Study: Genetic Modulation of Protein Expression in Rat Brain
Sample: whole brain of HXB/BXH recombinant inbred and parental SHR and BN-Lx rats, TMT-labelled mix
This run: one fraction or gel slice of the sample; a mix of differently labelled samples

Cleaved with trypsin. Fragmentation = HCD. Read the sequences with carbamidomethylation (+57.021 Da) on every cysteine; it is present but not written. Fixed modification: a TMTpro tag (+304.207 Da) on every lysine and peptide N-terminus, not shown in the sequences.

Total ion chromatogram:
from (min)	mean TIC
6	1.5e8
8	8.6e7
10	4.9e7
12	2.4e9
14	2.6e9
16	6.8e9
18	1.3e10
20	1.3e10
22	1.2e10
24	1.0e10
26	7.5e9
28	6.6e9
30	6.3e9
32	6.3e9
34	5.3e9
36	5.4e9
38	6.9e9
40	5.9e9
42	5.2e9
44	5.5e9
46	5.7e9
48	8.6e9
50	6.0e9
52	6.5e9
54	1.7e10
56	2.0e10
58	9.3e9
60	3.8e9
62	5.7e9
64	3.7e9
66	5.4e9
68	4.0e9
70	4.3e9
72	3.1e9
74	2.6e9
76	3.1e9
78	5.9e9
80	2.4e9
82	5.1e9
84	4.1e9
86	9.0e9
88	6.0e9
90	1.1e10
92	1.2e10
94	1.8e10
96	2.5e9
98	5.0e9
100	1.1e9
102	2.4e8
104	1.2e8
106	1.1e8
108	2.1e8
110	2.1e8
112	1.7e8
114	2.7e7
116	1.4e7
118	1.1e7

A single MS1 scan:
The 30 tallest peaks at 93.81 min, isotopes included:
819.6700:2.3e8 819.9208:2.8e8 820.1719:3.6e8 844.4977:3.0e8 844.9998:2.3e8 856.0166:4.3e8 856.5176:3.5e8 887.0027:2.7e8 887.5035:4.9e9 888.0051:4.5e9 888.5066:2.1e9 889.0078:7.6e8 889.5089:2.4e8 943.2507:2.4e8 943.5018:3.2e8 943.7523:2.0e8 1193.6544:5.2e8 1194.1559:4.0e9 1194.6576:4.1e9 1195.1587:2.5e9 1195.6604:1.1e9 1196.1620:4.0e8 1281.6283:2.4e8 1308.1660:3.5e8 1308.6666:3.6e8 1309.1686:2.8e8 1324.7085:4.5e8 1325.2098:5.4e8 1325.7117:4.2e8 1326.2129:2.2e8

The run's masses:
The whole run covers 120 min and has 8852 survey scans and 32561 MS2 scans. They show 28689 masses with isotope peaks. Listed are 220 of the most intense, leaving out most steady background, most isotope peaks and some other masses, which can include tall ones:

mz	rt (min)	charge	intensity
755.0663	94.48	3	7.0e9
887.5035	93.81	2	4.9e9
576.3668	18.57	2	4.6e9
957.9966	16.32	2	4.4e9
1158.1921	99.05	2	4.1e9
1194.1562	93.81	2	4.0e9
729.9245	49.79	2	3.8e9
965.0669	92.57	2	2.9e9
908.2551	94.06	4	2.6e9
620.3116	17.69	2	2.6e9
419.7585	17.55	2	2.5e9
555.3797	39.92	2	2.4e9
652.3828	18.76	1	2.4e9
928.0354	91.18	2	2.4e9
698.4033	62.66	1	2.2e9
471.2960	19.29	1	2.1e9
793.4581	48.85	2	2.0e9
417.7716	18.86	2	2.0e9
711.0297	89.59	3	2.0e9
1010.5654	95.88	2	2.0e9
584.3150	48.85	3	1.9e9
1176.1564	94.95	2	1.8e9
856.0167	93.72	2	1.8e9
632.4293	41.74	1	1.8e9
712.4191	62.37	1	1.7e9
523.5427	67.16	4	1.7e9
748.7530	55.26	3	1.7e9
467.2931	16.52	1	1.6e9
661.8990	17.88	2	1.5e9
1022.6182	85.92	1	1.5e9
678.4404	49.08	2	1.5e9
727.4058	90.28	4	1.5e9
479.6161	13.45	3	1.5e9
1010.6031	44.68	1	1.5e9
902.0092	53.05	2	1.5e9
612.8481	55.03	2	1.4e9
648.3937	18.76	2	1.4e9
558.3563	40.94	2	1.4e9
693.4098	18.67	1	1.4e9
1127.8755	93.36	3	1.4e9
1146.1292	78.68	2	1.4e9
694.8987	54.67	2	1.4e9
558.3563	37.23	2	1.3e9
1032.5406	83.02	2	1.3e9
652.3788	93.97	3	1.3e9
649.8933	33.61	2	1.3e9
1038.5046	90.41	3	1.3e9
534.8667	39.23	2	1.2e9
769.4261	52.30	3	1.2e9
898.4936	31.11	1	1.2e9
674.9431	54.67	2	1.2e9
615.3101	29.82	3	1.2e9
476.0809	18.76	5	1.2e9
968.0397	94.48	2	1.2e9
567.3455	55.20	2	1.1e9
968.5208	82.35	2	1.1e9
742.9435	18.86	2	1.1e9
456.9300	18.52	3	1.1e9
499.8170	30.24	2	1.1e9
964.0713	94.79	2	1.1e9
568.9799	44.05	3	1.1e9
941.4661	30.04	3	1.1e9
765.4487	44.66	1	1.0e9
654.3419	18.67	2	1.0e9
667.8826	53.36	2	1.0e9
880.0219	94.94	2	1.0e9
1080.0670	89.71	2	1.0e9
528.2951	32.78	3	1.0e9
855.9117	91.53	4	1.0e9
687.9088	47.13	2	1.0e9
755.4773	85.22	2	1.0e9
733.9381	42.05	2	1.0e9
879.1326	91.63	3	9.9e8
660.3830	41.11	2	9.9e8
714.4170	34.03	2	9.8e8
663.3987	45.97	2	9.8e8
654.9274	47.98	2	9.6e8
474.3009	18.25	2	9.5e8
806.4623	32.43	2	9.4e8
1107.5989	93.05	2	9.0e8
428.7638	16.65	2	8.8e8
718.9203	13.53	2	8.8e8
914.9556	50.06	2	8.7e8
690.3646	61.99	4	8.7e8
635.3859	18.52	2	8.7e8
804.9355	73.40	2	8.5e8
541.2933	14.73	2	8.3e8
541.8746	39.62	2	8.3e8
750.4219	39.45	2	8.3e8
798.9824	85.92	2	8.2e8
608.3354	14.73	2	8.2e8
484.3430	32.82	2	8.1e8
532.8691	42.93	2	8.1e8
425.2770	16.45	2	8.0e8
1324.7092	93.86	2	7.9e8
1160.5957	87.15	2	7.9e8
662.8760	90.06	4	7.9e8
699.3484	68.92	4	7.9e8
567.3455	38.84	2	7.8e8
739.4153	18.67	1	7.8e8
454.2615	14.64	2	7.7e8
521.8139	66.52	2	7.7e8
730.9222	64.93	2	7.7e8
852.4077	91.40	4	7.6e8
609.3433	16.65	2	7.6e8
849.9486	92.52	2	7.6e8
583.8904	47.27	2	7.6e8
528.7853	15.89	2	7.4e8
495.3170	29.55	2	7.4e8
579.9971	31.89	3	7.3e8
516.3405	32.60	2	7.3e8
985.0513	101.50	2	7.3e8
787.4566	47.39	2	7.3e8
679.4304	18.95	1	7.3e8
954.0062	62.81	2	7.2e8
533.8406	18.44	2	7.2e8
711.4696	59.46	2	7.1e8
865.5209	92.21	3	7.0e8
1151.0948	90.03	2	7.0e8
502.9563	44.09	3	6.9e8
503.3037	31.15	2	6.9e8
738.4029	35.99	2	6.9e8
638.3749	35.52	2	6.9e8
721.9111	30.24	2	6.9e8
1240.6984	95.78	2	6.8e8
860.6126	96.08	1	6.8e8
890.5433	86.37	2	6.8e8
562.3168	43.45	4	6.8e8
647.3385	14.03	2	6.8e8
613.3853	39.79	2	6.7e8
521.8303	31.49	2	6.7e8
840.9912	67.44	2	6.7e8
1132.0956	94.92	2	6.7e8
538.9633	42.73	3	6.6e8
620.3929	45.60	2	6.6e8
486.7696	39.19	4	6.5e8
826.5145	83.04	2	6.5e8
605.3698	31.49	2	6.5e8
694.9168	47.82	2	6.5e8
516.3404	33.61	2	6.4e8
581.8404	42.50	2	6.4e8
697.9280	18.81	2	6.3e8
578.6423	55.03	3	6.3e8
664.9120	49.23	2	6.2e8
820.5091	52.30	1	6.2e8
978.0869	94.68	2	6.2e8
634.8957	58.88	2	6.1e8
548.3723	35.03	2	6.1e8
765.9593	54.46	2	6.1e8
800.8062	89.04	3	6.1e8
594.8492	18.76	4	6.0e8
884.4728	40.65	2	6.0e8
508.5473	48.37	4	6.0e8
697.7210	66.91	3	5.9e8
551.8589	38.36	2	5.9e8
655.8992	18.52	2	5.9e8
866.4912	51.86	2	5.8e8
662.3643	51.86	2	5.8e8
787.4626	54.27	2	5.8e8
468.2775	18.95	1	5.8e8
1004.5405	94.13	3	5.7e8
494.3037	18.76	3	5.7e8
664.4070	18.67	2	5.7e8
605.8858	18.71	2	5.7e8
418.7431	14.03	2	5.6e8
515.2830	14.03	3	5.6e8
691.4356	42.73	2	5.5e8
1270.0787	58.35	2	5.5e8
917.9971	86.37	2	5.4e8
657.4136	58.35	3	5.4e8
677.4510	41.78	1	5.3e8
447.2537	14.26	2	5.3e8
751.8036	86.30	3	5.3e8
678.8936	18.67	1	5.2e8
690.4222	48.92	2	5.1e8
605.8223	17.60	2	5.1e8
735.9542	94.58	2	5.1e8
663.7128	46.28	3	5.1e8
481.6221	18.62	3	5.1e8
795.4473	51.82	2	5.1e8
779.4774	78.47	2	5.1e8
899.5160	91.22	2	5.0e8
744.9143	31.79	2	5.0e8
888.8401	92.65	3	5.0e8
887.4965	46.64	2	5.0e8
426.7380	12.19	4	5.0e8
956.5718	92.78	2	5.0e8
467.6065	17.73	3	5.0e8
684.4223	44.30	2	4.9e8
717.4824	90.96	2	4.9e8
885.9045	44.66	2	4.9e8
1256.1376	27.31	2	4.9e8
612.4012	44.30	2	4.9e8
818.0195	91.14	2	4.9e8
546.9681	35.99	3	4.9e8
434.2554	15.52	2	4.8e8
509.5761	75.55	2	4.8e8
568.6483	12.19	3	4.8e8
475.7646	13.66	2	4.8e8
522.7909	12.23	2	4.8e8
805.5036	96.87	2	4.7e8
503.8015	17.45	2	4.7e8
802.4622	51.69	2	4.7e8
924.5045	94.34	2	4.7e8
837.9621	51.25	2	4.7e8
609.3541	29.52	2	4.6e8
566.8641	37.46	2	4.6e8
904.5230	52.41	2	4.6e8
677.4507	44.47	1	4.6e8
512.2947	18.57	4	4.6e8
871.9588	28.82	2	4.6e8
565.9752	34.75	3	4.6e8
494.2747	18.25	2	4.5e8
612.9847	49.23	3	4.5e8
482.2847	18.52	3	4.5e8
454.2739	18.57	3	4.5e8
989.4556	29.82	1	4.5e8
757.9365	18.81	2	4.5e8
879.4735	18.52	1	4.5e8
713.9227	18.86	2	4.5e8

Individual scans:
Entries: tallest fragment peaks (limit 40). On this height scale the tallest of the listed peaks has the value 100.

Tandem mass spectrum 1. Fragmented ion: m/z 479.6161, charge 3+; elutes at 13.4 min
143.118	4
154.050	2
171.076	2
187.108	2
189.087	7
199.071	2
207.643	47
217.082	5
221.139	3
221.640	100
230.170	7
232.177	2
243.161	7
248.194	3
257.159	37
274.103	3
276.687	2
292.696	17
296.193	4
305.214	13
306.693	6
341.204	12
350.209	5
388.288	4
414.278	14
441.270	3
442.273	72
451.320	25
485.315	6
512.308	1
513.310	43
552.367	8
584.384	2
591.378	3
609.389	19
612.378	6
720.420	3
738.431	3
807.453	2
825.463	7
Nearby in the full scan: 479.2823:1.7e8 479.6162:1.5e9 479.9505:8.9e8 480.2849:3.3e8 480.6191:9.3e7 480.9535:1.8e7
Peptide call: HAVSEGTK
Estimated confidence: 99%
Source protein: Histone H2B type 1 (Q00715) (or a close relative)
Assignments: 451.320 = y1 +K | 552.367 = y2 +T | 276.687 = y2^2 | 609.389 = y3 +G | 738.431 = y4 +E | 825.463 = y5 +S | 442.273 = b1 +H | 221.640 = b1^2 | 513.310 = b2 +A | 257.159 = b2^2 | 612.378 = b3 +V | 306.693 = b3^2 | 350.209 = b4^2 +S | 591.378 = y3-H2O | 296.193 = y3-H2O^2 | 720.420 = y4-H2O | 807.453 = y5-H2O | 341.204 = b4-H2O^2 | 414.278 = a1 | 485.315 = a2 | 584.384 = a3 | 187.108 = int(VS) | 189.087 = int(SE-CO) | 199.071 = int(SE-H2O) | 217.082 = int(SE) | 274.103 = int(SEG) | 305.214 = intact tag

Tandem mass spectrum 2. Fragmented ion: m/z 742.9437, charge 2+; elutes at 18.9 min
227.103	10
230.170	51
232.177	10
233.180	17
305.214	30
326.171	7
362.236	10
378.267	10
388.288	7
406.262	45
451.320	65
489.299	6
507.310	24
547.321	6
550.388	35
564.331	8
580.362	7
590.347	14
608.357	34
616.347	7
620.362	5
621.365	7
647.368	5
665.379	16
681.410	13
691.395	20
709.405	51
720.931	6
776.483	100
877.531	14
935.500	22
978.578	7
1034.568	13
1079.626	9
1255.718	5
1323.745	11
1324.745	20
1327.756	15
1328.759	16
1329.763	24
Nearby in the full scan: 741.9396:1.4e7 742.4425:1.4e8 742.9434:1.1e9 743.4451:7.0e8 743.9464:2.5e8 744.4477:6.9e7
Peptide call: TTTTPEVK
Estimated confidence: 99%
Source protein: Microtubule-associated protein 1B (Map1b, P15205)
Assignments: 451.320 = y1 +K | 550.388 = y2 +V | 776.483 = y4 +PE | 877.531 = y5 +T | 978.578 = y6 +T | 1079.626 = y7 +T | 406.262 = b1 +T | 507.310 = b2 +T | 608.357 = b3 +T | 709.405 = b4 +T | 935.500 = b6 +PE | 1034.568 = b7 +V | 489.299 = b2-H2O | 590.347 = b3-H2O | 691.395 = b4-H2O | 378.267 = a1 | 580.362 = a3 | 681.410 = a4 | 227.103 = int(PE) | 326.171 = int(PEV) | 305.214 = intact tag

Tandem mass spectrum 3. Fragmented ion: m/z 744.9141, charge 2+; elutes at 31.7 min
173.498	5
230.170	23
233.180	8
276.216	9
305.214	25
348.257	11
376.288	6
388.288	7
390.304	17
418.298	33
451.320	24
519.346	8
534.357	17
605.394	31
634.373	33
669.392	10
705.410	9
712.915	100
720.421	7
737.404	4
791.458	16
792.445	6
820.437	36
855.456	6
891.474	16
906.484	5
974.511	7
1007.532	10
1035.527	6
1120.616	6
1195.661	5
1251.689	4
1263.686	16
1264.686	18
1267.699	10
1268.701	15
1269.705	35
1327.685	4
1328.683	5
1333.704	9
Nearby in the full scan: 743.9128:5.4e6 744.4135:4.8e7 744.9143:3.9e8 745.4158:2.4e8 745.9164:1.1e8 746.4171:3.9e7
Peptide call: LTDADAM(ox)K
Estimated confidence: 99%
Source protein: ATP synthase F(1) complex subunit alpha, mitochondrial (Atp5f1a, P15999)
Assignments: 451.320 = y1 +K | 669.392 = y3 +AM(ox) | 855.456 = y5 +AD | 418.298 = b1 +L | 519.346 = b2 +T | 634.373 = b3 +D | 705.410 = b4 +A | 820.437 = b5 +D | 891.474 = b6 +A | 534.357 = y2-CH4SO | 605.394 = y3-CH4SO | 720.421 = y4-CH4SO | 791.458 = y5-CH4SO | 906.484 = y6-CH4SO | 1007.532 = y7-CH4SO | 974.511 = b7-CH4SO | 390.304 = a1 | 792.445 = a5 | 712.915 = precursor-CH4SO^2 | 305.214 = intact tag

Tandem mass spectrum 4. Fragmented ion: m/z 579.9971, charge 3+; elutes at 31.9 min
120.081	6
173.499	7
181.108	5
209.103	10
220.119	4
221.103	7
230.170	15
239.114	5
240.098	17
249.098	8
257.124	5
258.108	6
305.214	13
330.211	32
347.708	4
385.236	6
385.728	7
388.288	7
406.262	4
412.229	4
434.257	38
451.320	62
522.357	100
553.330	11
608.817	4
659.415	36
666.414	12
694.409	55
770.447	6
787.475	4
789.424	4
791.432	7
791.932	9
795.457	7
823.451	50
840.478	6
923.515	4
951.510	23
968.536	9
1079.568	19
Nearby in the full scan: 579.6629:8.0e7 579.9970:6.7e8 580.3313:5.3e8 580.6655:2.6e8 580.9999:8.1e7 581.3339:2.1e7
Peptide call: EFIEQQHAK
Estimated confidence: 99%
Source protein: NADH dehydrogenase [ubiquinone] 1 beta subcomplex subunit 10 (Ndufb10, A6HCX0)
Assignments: 451.320 = y1 +K | 522.357 = y2 +A | 659.415 = y3 +H | 330.211 = y3^2 | 787.475 = y4 +Q | 434.257 = b1 +E | 694.409 = b3 +FI | 823.451 = b4 +E | 951.510 = b5 +Q | 1079.568 = b6 +Q | 608.817 = b7^2 +H | 770.447 = y4-NH3 | 385.728 = y4-NH3^2 | 406.262 = a1 | 553.330 = a2 | 666.414 = a3 | 795.457 = a4 | 923.515 = a5 | 181.108 = int(HA-CO) | 209.103 = int(HA) | 240.098 = int(EQ-H2O) | 257.124 = int(QQ) | 258.108 = int(EQ) | 120.081 = immonium F | 305.214 = intact tag

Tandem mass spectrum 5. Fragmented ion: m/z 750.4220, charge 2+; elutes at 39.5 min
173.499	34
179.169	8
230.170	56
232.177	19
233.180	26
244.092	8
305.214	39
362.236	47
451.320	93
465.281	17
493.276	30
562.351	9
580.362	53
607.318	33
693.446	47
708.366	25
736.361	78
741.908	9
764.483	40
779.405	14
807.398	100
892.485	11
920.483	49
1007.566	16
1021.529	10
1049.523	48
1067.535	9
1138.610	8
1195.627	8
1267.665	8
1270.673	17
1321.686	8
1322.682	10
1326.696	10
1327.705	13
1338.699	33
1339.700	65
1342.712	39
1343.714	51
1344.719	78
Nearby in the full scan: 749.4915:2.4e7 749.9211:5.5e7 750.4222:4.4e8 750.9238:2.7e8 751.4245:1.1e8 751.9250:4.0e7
Peptide call: GMNEALEK
Estimated confidence: 99%
Source protein: Neurofilament light polypeptide (Nefl, P19527)
Assignments: 451.320 = y1 +K | 580.362 = y2 +E | 693.446 = y3 +L | 764.483 = y4 +A | 1007.566 = y6 +NE | 1138.610 = y7 +M | 362.236 = b1 +G | 493.276 = b2 +M | 607.318 = b3 +N | 736.361 = b4 +E | 807.398 = b5 +A | 920.483 = b6 +L | 1049.523 = b7 +E | 562.351 = y2-H2O | 465.281 = a2 | 708.366 = a4 | 779.405 = a5 | 892.485 = a6 | 1021.529 = a7 | 741.908 = precursor-NH3^2 | 244.092 = int(NE) | 305.214 = intact tag

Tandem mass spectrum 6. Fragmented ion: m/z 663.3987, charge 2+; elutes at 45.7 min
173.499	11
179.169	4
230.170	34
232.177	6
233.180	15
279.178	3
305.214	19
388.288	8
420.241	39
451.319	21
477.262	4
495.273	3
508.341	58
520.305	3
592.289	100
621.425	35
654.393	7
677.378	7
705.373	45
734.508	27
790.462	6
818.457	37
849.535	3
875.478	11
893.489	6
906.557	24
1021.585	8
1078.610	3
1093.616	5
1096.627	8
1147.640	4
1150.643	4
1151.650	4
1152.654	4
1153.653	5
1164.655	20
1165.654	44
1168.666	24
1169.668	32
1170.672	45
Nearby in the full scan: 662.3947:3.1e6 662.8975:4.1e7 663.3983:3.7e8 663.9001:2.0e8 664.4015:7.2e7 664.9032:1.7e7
Peptide call: DGDILGK
Estimated confidence: 99%
Source protein: 10 kDa heat shock protein, mitochondrial (Hspe1, P26772)
Assignments: 451.319 = y1 +K | 508.341 = y2 +G | 621.425 = y3 +L | 734.508 = y4 +I | 849.535 = y5 +D | 906.557 = y6 +G | 420.241 = b1 +D | 477.262 = b2 +G | 592.289 = b3 +D | 705.373 = b4 +I | 818.457 = b5 +L | 875.478 = b6 +G | 677.378 = a4 | 790.462 = a5 | 654.393 = precursor-H2O^2 | 305.214 = intact tag

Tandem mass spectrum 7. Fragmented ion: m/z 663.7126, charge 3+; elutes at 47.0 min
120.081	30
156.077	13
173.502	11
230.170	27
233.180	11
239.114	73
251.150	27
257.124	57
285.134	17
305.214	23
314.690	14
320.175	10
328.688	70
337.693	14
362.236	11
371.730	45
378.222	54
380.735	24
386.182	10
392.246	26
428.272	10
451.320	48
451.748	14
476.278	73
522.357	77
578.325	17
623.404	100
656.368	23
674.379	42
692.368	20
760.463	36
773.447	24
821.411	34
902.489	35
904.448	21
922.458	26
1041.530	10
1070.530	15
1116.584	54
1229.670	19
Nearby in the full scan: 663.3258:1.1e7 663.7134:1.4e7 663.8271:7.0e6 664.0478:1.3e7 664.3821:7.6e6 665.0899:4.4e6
Peptide call: GNPTVEVDLHTAK
Estimated confidence: 99%
Source protein: Gamma-enolase (Eno2, P07323) (or a close relative)
Assignments: 451.320 = y1 +K | 522.357 = y2 +A | 623.404 = y3 +T | 760.463 = y4 +H | 380.735 = y4^2 | 362.236 = b1 +G | 476.278 = b2 +N | 674.379 = b4 +PT | 773.447 = b5 +V | 902.489 = b6 +E | 1116.584 = b8 +VD | 1229.670 = b9 +L | 371.730 = y4-H2O^2 | 428.272 = y5-H2O^2 | 656.368 = b4-H2O | 239.114 = int(HT) | 251.150 = int(LH) | 305.214 = intact tag

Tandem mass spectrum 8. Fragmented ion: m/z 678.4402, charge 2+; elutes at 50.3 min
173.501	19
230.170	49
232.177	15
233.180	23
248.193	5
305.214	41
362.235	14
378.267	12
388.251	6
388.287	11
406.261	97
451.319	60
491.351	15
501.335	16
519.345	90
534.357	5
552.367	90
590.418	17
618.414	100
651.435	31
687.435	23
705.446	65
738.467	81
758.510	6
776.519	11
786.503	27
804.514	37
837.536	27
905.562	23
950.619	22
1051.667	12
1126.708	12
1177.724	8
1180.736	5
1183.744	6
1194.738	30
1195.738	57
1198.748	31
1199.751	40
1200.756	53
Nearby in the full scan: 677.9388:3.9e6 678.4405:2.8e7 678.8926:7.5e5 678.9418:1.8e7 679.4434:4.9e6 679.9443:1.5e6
Peptide call: TLVSVTK
Estimated confidence: 99%
Source protein: Heat shock protein HSP 90-alpha (Hsp90aa1, P82995)
Assignments: 451.319 = y1 +K | 552.367 = y2 +T | 651.435 = y3 +V | 738.467 = y4 +S | 837.536 = y5 +V | 950.619 = y6 +L | 406.261 = b1 +T | 519.345 = b2 +L | 618.414 = b3 +V | 705.446 = b4 +S | 804.514 = b5 +V | 905.562 = b6 +T | 534.357 = y2-H2O | 501.335 = b2-H2O | 687.435 = b4-H2O | 786.503 = b5-H2O | 378.267 = a1 | 491.351 = a2 | 590.418 = a3 | 776.519 = a5 | 305.214 = intact tag

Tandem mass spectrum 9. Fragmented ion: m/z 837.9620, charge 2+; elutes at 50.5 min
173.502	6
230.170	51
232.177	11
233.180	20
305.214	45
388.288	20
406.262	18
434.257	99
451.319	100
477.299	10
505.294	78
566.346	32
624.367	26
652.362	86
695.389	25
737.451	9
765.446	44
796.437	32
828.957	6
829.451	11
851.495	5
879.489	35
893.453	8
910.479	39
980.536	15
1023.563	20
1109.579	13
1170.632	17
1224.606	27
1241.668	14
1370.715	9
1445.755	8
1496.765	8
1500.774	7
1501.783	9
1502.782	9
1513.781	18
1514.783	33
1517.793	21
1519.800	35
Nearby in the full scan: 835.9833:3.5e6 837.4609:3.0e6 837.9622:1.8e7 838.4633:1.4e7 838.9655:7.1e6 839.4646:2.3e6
Peptide call: EAFLNTEDK
Estimated confidence: 99%
Source protein: Spectrin alpha chain, non-erythrocytic 1 (Sptan1, P16086)
Assignments: 451.319 = y1 +K | 566.346 = y2 +D | 695.389 = y3 +E | 796.437 = y4 +T | 910.479 = y5 +N | 1023.563 = y6 +L | 1170.632 = y7 +F | 1241.668 = y8 +A | 434.257 = b1 +E | 505.294 = b2 +A | 652.362 = b3 +F | 765.446 = b4 +L | 879.489 = b5 +N | 980.536 = b6 +T | 1109.579 = b7 +E | 1224.606 = b8 +D | 893.453 = y5-NH3 | 406.262 = a1 | 477.299 = a2 | 624.367 = a3 | 737.451 = a4 | 851.495 = a5 | 828.957 = precursor-H2O^2 | 829.451 = precursor-NH3^2 | 305.214 = intact tag

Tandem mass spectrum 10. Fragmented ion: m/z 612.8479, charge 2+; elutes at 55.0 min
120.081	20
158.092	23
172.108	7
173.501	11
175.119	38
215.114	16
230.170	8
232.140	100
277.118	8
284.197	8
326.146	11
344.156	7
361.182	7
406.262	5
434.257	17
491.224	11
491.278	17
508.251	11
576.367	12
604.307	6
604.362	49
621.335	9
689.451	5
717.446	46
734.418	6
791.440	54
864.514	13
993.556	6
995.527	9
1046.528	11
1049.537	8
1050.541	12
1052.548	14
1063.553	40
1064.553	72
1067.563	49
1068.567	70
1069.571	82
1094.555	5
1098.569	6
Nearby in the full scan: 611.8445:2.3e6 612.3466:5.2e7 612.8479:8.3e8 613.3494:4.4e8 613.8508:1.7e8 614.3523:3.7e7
Peptide call: EGLLFEGR
Estimated confidence: 99%
Source protein: Hexokinase-1 (Hk1, P05708)
Assignments: 175.119 = y1 +R | 232.140 = y2 +G | 361.182 = y3 +E | 508.251 = y4 +F | 621.335 = y5 +L | 734.418 = y6 +L | 791.440 = y7 +G | 434.257 = b1 +E | 491.278 = b2 +G | 604.362 = b3 +L | 717.446 = b4 +L | 864.514 = b5 +F | 993.556 = b6 +E | 158.092 = y1-NH3 | 215.114 = y2-NH3 | 344.156 = y3-NH3 | 491.224 = y4-NH3 | 604.307 = y5-NH3 | 406.262 = a1 | 576.367 = a3 | 689.451 = a4 | 277.118 = int(FE) | 284.197 = int(GLL) | 120.081 = immonium F

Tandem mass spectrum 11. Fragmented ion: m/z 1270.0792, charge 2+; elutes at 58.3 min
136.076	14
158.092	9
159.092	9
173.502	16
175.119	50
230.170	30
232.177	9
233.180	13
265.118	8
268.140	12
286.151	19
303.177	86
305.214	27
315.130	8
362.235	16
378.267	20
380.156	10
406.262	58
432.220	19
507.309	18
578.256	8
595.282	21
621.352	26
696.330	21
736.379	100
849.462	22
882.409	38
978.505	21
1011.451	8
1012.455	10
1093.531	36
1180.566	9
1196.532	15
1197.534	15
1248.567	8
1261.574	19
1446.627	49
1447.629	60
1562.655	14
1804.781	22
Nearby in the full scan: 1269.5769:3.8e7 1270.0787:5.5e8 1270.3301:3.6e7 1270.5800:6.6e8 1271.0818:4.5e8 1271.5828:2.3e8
Peptide call: TTNDLEDSYGQEWTYEQR
Estimated confidence: 99%
Source protein: Sodium/potassium-transporting ATPase subunit alpha-2 (Atp1a2, P06686)
Assignments: 175.119 = y1 +R | 303.177 = y2 +Q | 432.220 = y3 +E | 595.282 = y4 +Y | 696.330 = y5 +T | 882.409 = y6 +W | 1011.451 = y7 +E | 1196.532 = y9 +GQ | 1446.627 = y11 +SY | 406.262 = b1 +T | 507.309 = b2 +T | 621.352 = b3 +N | 736.379 = b4 +D | 849.462 = b5 +L | 978.505 = b6 +E | 1093.531 = b7 +D | 1180.566 = b8 +S | 158.092 = y1-NH3 | 286.151 = y2-NH3 | 578.256 = y4-NH3 | 378.267 = a1 | 1261.574 = precursor-NH3^2 | 265.118 = int(TY) | 315.130 = int(GQE) | 136.076 = immonium Y | 159.092 = immonium W | 305.214 = intact tag | 1012.455 = y7 13C | 1197.534 = y9 13C | 1447.629 = y11 13C

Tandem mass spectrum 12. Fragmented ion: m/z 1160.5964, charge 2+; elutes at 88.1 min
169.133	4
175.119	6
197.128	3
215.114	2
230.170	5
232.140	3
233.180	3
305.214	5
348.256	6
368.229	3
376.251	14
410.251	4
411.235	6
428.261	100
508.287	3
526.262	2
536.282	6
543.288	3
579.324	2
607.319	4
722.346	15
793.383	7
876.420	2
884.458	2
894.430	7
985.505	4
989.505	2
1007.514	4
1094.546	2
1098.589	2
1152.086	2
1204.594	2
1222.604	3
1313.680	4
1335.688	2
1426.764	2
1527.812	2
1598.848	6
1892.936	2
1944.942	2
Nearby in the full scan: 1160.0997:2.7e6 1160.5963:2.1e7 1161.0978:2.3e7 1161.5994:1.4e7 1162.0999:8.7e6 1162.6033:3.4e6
Peptide call: ACADATLSQITNNIDPVGR
Estimated confidence: 99%
Source protein: Guanine nucleotide-binding protein G(I)/G(S)/G(T) subunit beta-1 (Gnb1, P54311)
Assignments: 175.119 = y1 +R | 232.140 = y2 +G | 428.261 = y4 +PV | 543.288 = y5 +D | 884.458 = y8 +NNI | 985.505 = y9 +T | 1098.589 = y10 +I | 1313.680 = y12 +SQ | 1426.764 = y13 +L | 1527.812 = y14 +T | 1598.848 = y15 +A | 1944.942 = y18 +CAD | 376.251 = b1 +A | 536.282 = b2 +C | 607.319 = b3 +A | 722.346 = b4 +D | 793.383 = b5 +A | 894.430 = b6 +T | 1007.514 = b7 +L | 1094.546 = b8 +S | 1222.604 = b9 +Q | 1335.688 = b10 +I | 1892.936 = b15 | 215.114 = y2-NH3 | 410.251 = y4-H2O | 411.235 = y4-NH3 | 526.262 = y5-NH3 | 876.420 = b6-H2O | 989.505 = b7-H2O | 1204.594 = b9-H2O | 348.256 = a1 | 508.287 = a2 | 579.324 = a3 | 1152.086 = precursor-NH3^2 | 169.133 = int(PV-CO) | 197.128 = int(PV) | 305.214 = intact tag

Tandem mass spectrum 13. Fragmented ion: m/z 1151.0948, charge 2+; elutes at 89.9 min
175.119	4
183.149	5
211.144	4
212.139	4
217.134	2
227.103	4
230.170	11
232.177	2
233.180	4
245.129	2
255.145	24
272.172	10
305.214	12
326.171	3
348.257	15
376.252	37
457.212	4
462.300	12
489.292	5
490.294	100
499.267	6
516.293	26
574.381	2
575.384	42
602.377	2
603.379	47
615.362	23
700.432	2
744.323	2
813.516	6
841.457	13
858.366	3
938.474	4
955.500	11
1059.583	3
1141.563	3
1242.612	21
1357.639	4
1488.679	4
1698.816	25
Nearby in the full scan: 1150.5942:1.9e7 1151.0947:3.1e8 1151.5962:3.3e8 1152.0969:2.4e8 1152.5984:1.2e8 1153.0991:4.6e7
Peptide call: ANIPIMDTGENPEVPFPR
Estimated confidence: 99%
Source protein: V-type proton ATPase 116 kDa subunit a 1 (Atp6v0a1, P25286)
Assignments: 175.119 = y1 +R | 272.172 = y2 +P | 516.293 = y4 +PF | 615.362 = y5 +V | 841.457 = y7 +PE | 955.500 = y8 +N | 1141.563 = y10 +GE | 1242.612 = y11 +T | 1357.639 = y12 +D | 1488.679 = y13 +M | 1698.816 = y15 +PI | 376.252 = b1 +A | 490.294 = b2 +N | 603.379 = b3 +I | 700.432 = b4 +P | 813.516 = b5 +I | 1059.583 = b7 +MD | 255.145 = y2-NH3 | 499.267 = y4-NH3 | 938.474 = y8-NH3 | 348.257 = a1 | 462.300 = a2 | 575.384 = a3 | 183.149 = int(IP-CO) | 211.144 = int(IP) | 217.134 = int(PF-CO) | 227.103 = int(PE) | 245.129 = int(PF) | 326.171 = int(PEV) | 457.212 = int(PIMD) | 305.214 = intact tag

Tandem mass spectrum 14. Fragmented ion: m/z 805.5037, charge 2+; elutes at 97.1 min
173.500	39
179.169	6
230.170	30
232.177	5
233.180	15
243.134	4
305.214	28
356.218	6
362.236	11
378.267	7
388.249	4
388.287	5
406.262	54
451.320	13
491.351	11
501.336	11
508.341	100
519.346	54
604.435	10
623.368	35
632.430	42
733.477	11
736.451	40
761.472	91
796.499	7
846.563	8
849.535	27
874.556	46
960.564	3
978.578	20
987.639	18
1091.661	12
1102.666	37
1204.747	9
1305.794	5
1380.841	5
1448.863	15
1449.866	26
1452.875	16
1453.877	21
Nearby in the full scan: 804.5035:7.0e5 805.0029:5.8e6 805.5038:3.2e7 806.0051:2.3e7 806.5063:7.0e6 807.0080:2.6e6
Peptide call: TLLEILDGK
Estimated confidence: 99%
Source protein: Homer protein homolog 1 (Homer1, Q9Z214)
Assignments: 451.320 = y1 +K | 508.341 = y2 +G | 623.368 = y3 +D | 736.451 = y4 +L | 849.535 = y5 +I | 978.578 = y6 +E | 1091.661 = y7 +L | 1204.747 = y8 +L | 406.262 = b1 +T | 519.346 = b2 +L | 632.430 = b3 +L | 761.472 = b4 +E | 874.556 = b5 +I | 987.639 = b6 +L | 1102.666 = b7 +D | 960.564 = y6-H2O | 501.336 = b2-H2O | 378.267 = a1 | 491.351 = a2 | 604.435 = a3 | 733.477 = a4 | 846.563 = a5 | 796.499 = precursor-H2O^2 | 243.134 = int(LE) | 356.218 = int(LLE) | 305.214 = intact tag

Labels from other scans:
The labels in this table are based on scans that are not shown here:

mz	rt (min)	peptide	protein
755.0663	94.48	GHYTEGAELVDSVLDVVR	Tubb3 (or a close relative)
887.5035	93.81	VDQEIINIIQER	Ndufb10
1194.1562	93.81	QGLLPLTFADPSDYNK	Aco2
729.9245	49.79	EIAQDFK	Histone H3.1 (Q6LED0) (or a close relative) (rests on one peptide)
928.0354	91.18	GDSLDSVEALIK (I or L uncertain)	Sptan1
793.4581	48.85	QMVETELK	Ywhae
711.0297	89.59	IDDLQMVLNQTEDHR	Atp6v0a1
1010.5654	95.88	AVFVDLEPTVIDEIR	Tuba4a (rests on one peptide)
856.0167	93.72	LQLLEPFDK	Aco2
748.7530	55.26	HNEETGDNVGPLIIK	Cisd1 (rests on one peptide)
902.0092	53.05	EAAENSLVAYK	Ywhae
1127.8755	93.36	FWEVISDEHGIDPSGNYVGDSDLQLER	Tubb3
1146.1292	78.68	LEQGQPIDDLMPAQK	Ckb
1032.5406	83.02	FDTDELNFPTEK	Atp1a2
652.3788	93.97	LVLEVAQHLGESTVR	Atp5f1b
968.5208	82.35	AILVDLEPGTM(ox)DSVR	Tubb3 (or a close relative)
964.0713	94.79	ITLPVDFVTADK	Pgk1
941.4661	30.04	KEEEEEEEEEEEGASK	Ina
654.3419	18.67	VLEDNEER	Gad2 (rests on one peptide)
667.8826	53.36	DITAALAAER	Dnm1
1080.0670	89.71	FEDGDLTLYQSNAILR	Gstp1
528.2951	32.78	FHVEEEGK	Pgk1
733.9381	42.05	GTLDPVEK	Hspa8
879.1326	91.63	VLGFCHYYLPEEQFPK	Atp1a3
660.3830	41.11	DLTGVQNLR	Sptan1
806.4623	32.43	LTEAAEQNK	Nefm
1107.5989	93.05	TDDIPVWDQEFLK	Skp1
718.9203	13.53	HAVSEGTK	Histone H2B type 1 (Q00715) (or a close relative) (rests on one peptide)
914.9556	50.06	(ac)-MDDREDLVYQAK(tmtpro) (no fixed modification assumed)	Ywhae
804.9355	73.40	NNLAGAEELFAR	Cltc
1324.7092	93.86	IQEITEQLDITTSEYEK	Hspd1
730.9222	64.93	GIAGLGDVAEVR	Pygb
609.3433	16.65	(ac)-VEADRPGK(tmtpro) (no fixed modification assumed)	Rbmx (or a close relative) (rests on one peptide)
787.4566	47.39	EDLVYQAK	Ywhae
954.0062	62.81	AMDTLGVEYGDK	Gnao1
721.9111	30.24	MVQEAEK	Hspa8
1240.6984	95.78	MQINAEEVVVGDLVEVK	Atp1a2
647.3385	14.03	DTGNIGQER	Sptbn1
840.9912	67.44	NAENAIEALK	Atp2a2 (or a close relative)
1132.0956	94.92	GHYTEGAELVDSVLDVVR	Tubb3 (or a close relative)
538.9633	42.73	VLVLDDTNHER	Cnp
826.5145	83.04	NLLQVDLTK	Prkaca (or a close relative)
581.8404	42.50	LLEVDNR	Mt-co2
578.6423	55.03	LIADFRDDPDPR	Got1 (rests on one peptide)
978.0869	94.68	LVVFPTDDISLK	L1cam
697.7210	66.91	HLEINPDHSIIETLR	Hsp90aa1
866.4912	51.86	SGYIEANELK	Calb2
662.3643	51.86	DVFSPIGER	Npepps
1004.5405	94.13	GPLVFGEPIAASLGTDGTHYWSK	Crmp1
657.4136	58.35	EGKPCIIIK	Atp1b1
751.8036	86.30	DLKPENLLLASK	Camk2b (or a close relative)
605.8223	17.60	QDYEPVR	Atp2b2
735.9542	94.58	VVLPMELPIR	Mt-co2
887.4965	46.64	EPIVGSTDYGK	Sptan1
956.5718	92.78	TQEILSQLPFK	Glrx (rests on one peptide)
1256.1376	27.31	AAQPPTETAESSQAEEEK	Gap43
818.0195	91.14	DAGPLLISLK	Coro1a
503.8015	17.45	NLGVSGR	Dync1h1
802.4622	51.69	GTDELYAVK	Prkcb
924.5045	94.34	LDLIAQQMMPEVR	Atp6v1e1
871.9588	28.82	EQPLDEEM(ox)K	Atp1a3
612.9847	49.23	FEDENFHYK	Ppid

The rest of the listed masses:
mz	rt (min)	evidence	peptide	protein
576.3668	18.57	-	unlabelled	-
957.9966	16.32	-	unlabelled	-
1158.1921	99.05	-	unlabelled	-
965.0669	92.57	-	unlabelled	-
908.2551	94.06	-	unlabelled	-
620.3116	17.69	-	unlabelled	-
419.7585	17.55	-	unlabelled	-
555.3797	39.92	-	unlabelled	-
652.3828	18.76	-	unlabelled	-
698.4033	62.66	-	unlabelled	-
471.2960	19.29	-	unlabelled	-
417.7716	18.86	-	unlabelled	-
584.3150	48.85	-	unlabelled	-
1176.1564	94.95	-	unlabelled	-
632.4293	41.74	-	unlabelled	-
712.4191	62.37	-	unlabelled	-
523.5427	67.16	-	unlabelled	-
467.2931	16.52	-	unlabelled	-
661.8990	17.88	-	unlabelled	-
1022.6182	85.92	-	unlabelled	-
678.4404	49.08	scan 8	TLVSVTK	Hsp90aa1
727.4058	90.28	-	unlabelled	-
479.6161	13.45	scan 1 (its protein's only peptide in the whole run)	HAVSEGTK	Histone H2B type 1 (Q00715) (or a close relative) (rests on one peptide)
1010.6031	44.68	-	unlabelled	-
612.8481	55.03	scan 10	EGLLFEGR	Hk1
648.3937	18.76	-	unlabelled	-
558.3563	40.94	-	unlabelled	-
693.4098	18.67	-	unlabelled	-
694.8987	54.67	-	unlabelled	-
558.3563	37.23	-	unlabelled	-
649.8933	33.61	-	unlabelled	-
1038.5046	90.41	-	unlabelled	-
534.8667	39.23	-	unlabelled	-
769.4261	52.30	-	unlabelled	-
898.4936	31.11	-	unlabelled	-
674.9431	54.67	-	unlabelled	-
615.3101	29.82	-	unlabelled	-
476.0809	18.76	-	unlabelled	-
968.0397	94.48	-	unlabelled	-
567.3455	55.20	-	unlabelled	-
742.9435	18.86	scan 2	TTTTPEVK	Map1b
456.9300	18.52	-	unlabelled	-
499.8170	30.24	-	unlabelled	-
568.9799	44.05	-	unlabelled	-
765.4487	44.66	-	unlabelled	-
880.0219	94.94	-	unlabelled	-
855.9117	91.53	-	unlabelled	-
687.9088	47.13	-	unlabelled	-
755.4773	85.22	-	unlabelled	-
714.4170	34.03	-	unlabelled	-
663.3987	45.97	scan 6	DGDILGK	Hspe1
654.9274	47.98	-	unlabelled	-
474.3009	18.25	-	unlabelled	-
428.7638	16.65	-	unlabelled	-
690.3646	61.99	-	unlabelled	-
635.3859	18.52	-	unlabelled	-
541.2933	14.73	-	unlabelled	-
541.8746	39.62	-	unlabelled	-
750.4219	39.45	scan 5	GMNEALEK	Nefl
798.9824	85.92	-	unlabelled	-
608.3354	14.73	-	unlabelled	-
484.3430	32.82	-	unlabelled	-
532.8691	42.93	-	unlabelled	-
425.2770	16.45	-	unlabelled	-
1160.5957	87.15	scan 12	ACADATLSQITNNIDPVGR	Gnb1
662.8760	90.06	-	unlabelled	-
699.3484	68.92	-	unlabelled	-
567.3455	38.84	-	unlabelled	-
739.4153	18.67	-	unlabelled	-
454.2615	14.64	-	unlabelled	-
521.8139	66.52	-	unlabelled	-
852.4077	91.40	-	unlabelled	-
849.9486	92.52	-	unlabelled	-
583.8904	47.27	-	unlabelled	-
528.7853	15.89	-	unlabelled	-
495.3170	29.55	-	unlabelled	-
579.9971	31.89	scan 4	EFIEQQHAK	Ndufb10
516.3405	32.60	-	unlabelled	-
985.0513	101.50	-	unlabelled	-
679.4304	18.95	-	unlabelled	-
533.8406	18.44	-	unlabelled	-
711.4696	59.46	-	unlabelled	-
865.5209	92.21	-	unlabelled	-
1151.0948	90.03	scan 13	ANIPIMDTGENPEVPFPR	Atp6v0a1
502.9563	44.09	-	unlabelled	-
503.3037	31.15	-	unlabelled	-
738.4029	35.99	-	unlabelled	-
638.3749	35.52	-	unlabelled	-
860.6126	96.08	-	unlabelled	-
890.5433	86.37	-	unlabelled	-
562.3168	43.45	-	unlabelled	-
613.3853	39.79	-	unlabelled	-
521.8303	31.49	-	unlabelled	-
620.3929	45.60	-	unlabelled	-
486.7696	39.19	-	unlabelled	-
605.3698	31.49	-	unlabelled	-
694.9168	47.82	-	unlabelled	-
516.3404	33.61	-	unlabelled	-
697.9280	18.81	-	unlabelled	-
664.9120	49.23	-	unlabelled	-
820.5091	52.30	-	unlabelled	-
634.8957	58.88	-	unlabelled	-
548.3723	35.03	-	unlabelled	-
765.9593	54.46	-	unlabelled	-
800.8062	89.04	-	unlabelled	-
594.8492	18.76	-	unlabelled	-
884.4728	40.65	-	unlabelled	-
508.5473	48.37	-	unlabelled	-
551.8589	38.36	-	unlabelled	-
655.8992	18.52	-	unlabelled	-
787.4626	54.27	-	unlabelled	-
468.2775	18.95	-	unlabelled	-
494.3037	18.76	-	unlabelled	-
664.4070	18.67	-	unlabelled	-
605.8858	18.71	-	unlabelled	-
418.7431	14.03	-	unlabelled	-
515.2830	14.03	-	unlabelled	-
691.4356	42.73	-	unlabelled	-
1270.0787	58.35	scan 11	TTNDLEDSYGQEWTYEQR	Atp1a2
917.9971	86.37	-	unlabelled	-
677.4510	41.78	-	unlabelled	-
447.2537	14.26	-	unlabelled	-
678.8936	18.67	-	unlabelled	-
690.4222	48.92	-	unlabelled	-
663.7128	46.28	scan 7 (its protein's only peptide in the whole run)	GNPTVEVDLHTAK	Eno2 (or a close relative) (rests on one peptide)
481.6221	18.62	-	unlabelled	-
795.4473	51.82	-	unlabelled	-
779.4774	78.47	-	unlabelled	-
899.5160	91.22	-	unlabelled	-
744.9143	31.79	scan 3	LTDADAM(ox)K	Atp5f1a
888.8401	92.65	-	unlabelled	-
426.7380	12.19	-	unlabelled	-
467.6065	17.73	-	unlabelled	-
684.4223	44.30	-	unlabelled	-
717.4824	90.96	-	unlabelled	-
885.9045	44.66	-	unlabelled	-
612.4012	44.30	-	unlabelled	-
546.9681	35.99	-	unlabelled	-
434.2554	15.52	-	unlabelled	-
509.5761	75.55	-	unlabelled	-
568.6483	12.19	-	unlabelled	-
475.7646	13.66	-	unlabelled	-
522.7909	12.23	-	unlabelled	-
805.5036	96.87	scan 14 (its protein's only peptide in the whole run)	TLLEILDGK	Homer1 (rests on one peptide)
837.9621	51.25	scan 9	EAFLNTEDK	Sptan1
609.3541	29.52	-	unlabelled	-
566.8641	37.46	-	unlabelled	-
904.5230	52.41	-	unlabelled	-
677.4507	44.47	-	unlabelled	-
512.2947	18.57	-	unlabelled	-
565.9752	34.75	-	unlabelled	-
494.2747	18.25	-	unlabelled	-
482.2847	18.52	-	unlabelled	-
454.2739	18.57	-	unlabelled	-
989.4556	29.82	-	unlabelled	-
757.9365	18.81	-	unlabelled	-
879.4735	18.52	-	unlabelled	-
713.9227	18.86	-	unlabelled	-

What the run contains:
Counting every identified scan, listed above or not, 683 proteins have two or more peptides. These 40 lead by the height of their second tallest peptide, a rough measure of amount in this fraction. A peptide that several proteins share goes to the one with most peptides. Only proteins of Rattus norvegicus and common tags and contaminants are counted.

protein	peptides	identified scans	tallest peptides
Aconitate hydratase, mitochondrial (Aco2, Q9ER34)	3	11	4.0e9 1.8e9 2.4e8
14-3-3 protein epsilon (Ywhae, P62260)	5	110	2.0e9 1.5e9 8.7e8
Tubulin beta-3 chain (Tubb3, Q4QRB4)	7	129	7.0e9 1.4e9 1.1e9
Neurofilament light polypeptide (Nefl, P19527)	6	59	2.5e9 1.4e9 8.3e8
Phosphoglycerate kinase 1 (Pgk1, P16617)	2	11	1.1e9 1.0e9
Spectrin alpha chain, non-erythrocytic 1 (Sptan1, P16086)	16	48	2.4e9 9.9e8 5.0e8
NADH dehydrogenase [ubiquinone] 1 beta subcomplex subunit 10 (Ndufb10, A6HCX0)	2	9	4.9e9 7.3e8
V-type proton ATPase 116 kDa subunit a 1 (Atp6v0a1, P25286)	5	46	2.0e9 7.0e8 9.1e6
Heat shock cognate 71 kDa protein (Hspa8, P63018)	7	30	1.0e9 6.9e8 4.8e7
Sodium/potassium-transporting ATPase subunit alpha-2 (Atp1a2, P06686)	5	51	1.3e9 6.8e8 5.5e8
Heat shock protein HSP 90-alpha (Hsp90aa1, P82995)	11	84	1.5e9 5.9e8 4.0e8
Sodium/potassium-transporting ATPase subunit beta-1 (Atp1b1, P07340)	4	42	2.8e9 5.4e8 2.7e8
Cytochrome c oxidase subunit 2 (Mt-co2, P00406)	2	12	6.4e8 5.1e8
Sodium/potassium-transporting ATPase subunit alpha-3 (Atp1a3, P06687)	9	111	9.9e8 4.6e8 2.1e8
2',3'-cyclic-nucleotide 3'-phosphodiesterase (Cnp, P13233)	4	16	6.6e8 4.2e8 4.1e7
Guanine nucleotide-binding protein G(I)/G(S)/G(T) subunit beta-1 (Gnb1, P54311)	4	44	7.9e8 4.1e8 6.0e7
Dynamin-1 (Dnm1, P21575)	5	19	1.0e9 3.8e8 1.9e7
Spectrin beta chain (Sptbn1, A6JQC5)	16	43	6.8e8 3.7e8 2.8e8
Clathrin heavy chain 1 (Cltc, P11442)	9	40	8.5e8 3.7e8 2.1e8
Acetyl-CoA acetyltransferase, mitochondrial (Acat1, P17764)	4	12	4.5e8 3.6e8 9.8e7
Neuromodulin (Gap43, P07936)	2	25	4.9e8 3.5e8
Cytoplasmic dynein 1 heavy chain 1 (Dync1h1, P38650)	15	28	4.7e8 3.4e8 1.5e8
Microtubule-associated protein 1B (Map1b, P15205)	13	49	1.1e9 2.6e8 2.5e8
Myosin-10 (Myh10, Q9JLT0)	10	29	2.8e8 2.6e8 2.6e8
ATP synthase F(1) complex subunit alpha, mitochondrial (Atp5f1a, P15999)	5	24	5.0e8 2.4e8 1.4e7
Protein phosphatase 1 regulatory subunit 7 (Ppp1r7, Q5HZV9)	2	2	3.4e8 2.4e8
Pleckstrin and Sec7 domain containing 3 (Psd3, D4A404)	2	14	3.1e8 2.3e8
AP-2 complex subunit beta (Ap2b1, P62944)	6	18	3.9e8 1.9e8 2.3e7
T-complex protein 1 subunit theta (Cct8, D4ACB8)	3	6	2.4e8 1.9e8 1.1e7
Isoform 2 of Tropomyosin beta chain (Tpm2, P58775-2)	3	11	4.0e8 1.8e8 1.4e7
Cytochrome b-c1 complex subunit Rieske, mitochondrial (Uqcrfs1, P20788)	2	13	2.4e8 1.7e8
Alpha-1-inhibitor 3 (A1i3, P14046)	7	21	1.8e8 1.6e8 1.4e8
AP-2 complex subunit alpha (Ap2a1, A6JAU3)	3	14	2.1e8 1.6e8 2.9e7
Neural cell adhesion molecule 1 (Ncam1, P13596)	5	44	2.0e8 1.5e8 7.3e7
Sarcoplasmic/endoplasmic reticulum calcium ATPase 2 (Atp2a2, P11507)	8	25	6.7e8 1.5e8 3.1e7
AP-2 complex subunit alpha-2 (Ap2a2, P18484)	4	14	3.4e8 1.5e8 5.4e7
Ankyrin 2 (Ank2, A0A0G2KAS9)	8	12	1.5e8 1.5e8 6.5e7
Albumin (Alb, P02770)	4	9	2.9e8 1.5e8 2.7e7
Electrogenic aspartate/glutamate antiporter SLC25A12, mitochondrial (Slc25a12, F1LX07)	6	23	2.1e8 1.4e8 1.7e7
Synaptosomal-associated protein 25 (Snap25, P60881)	3	11	3.1e8 1.4e8 2.9e7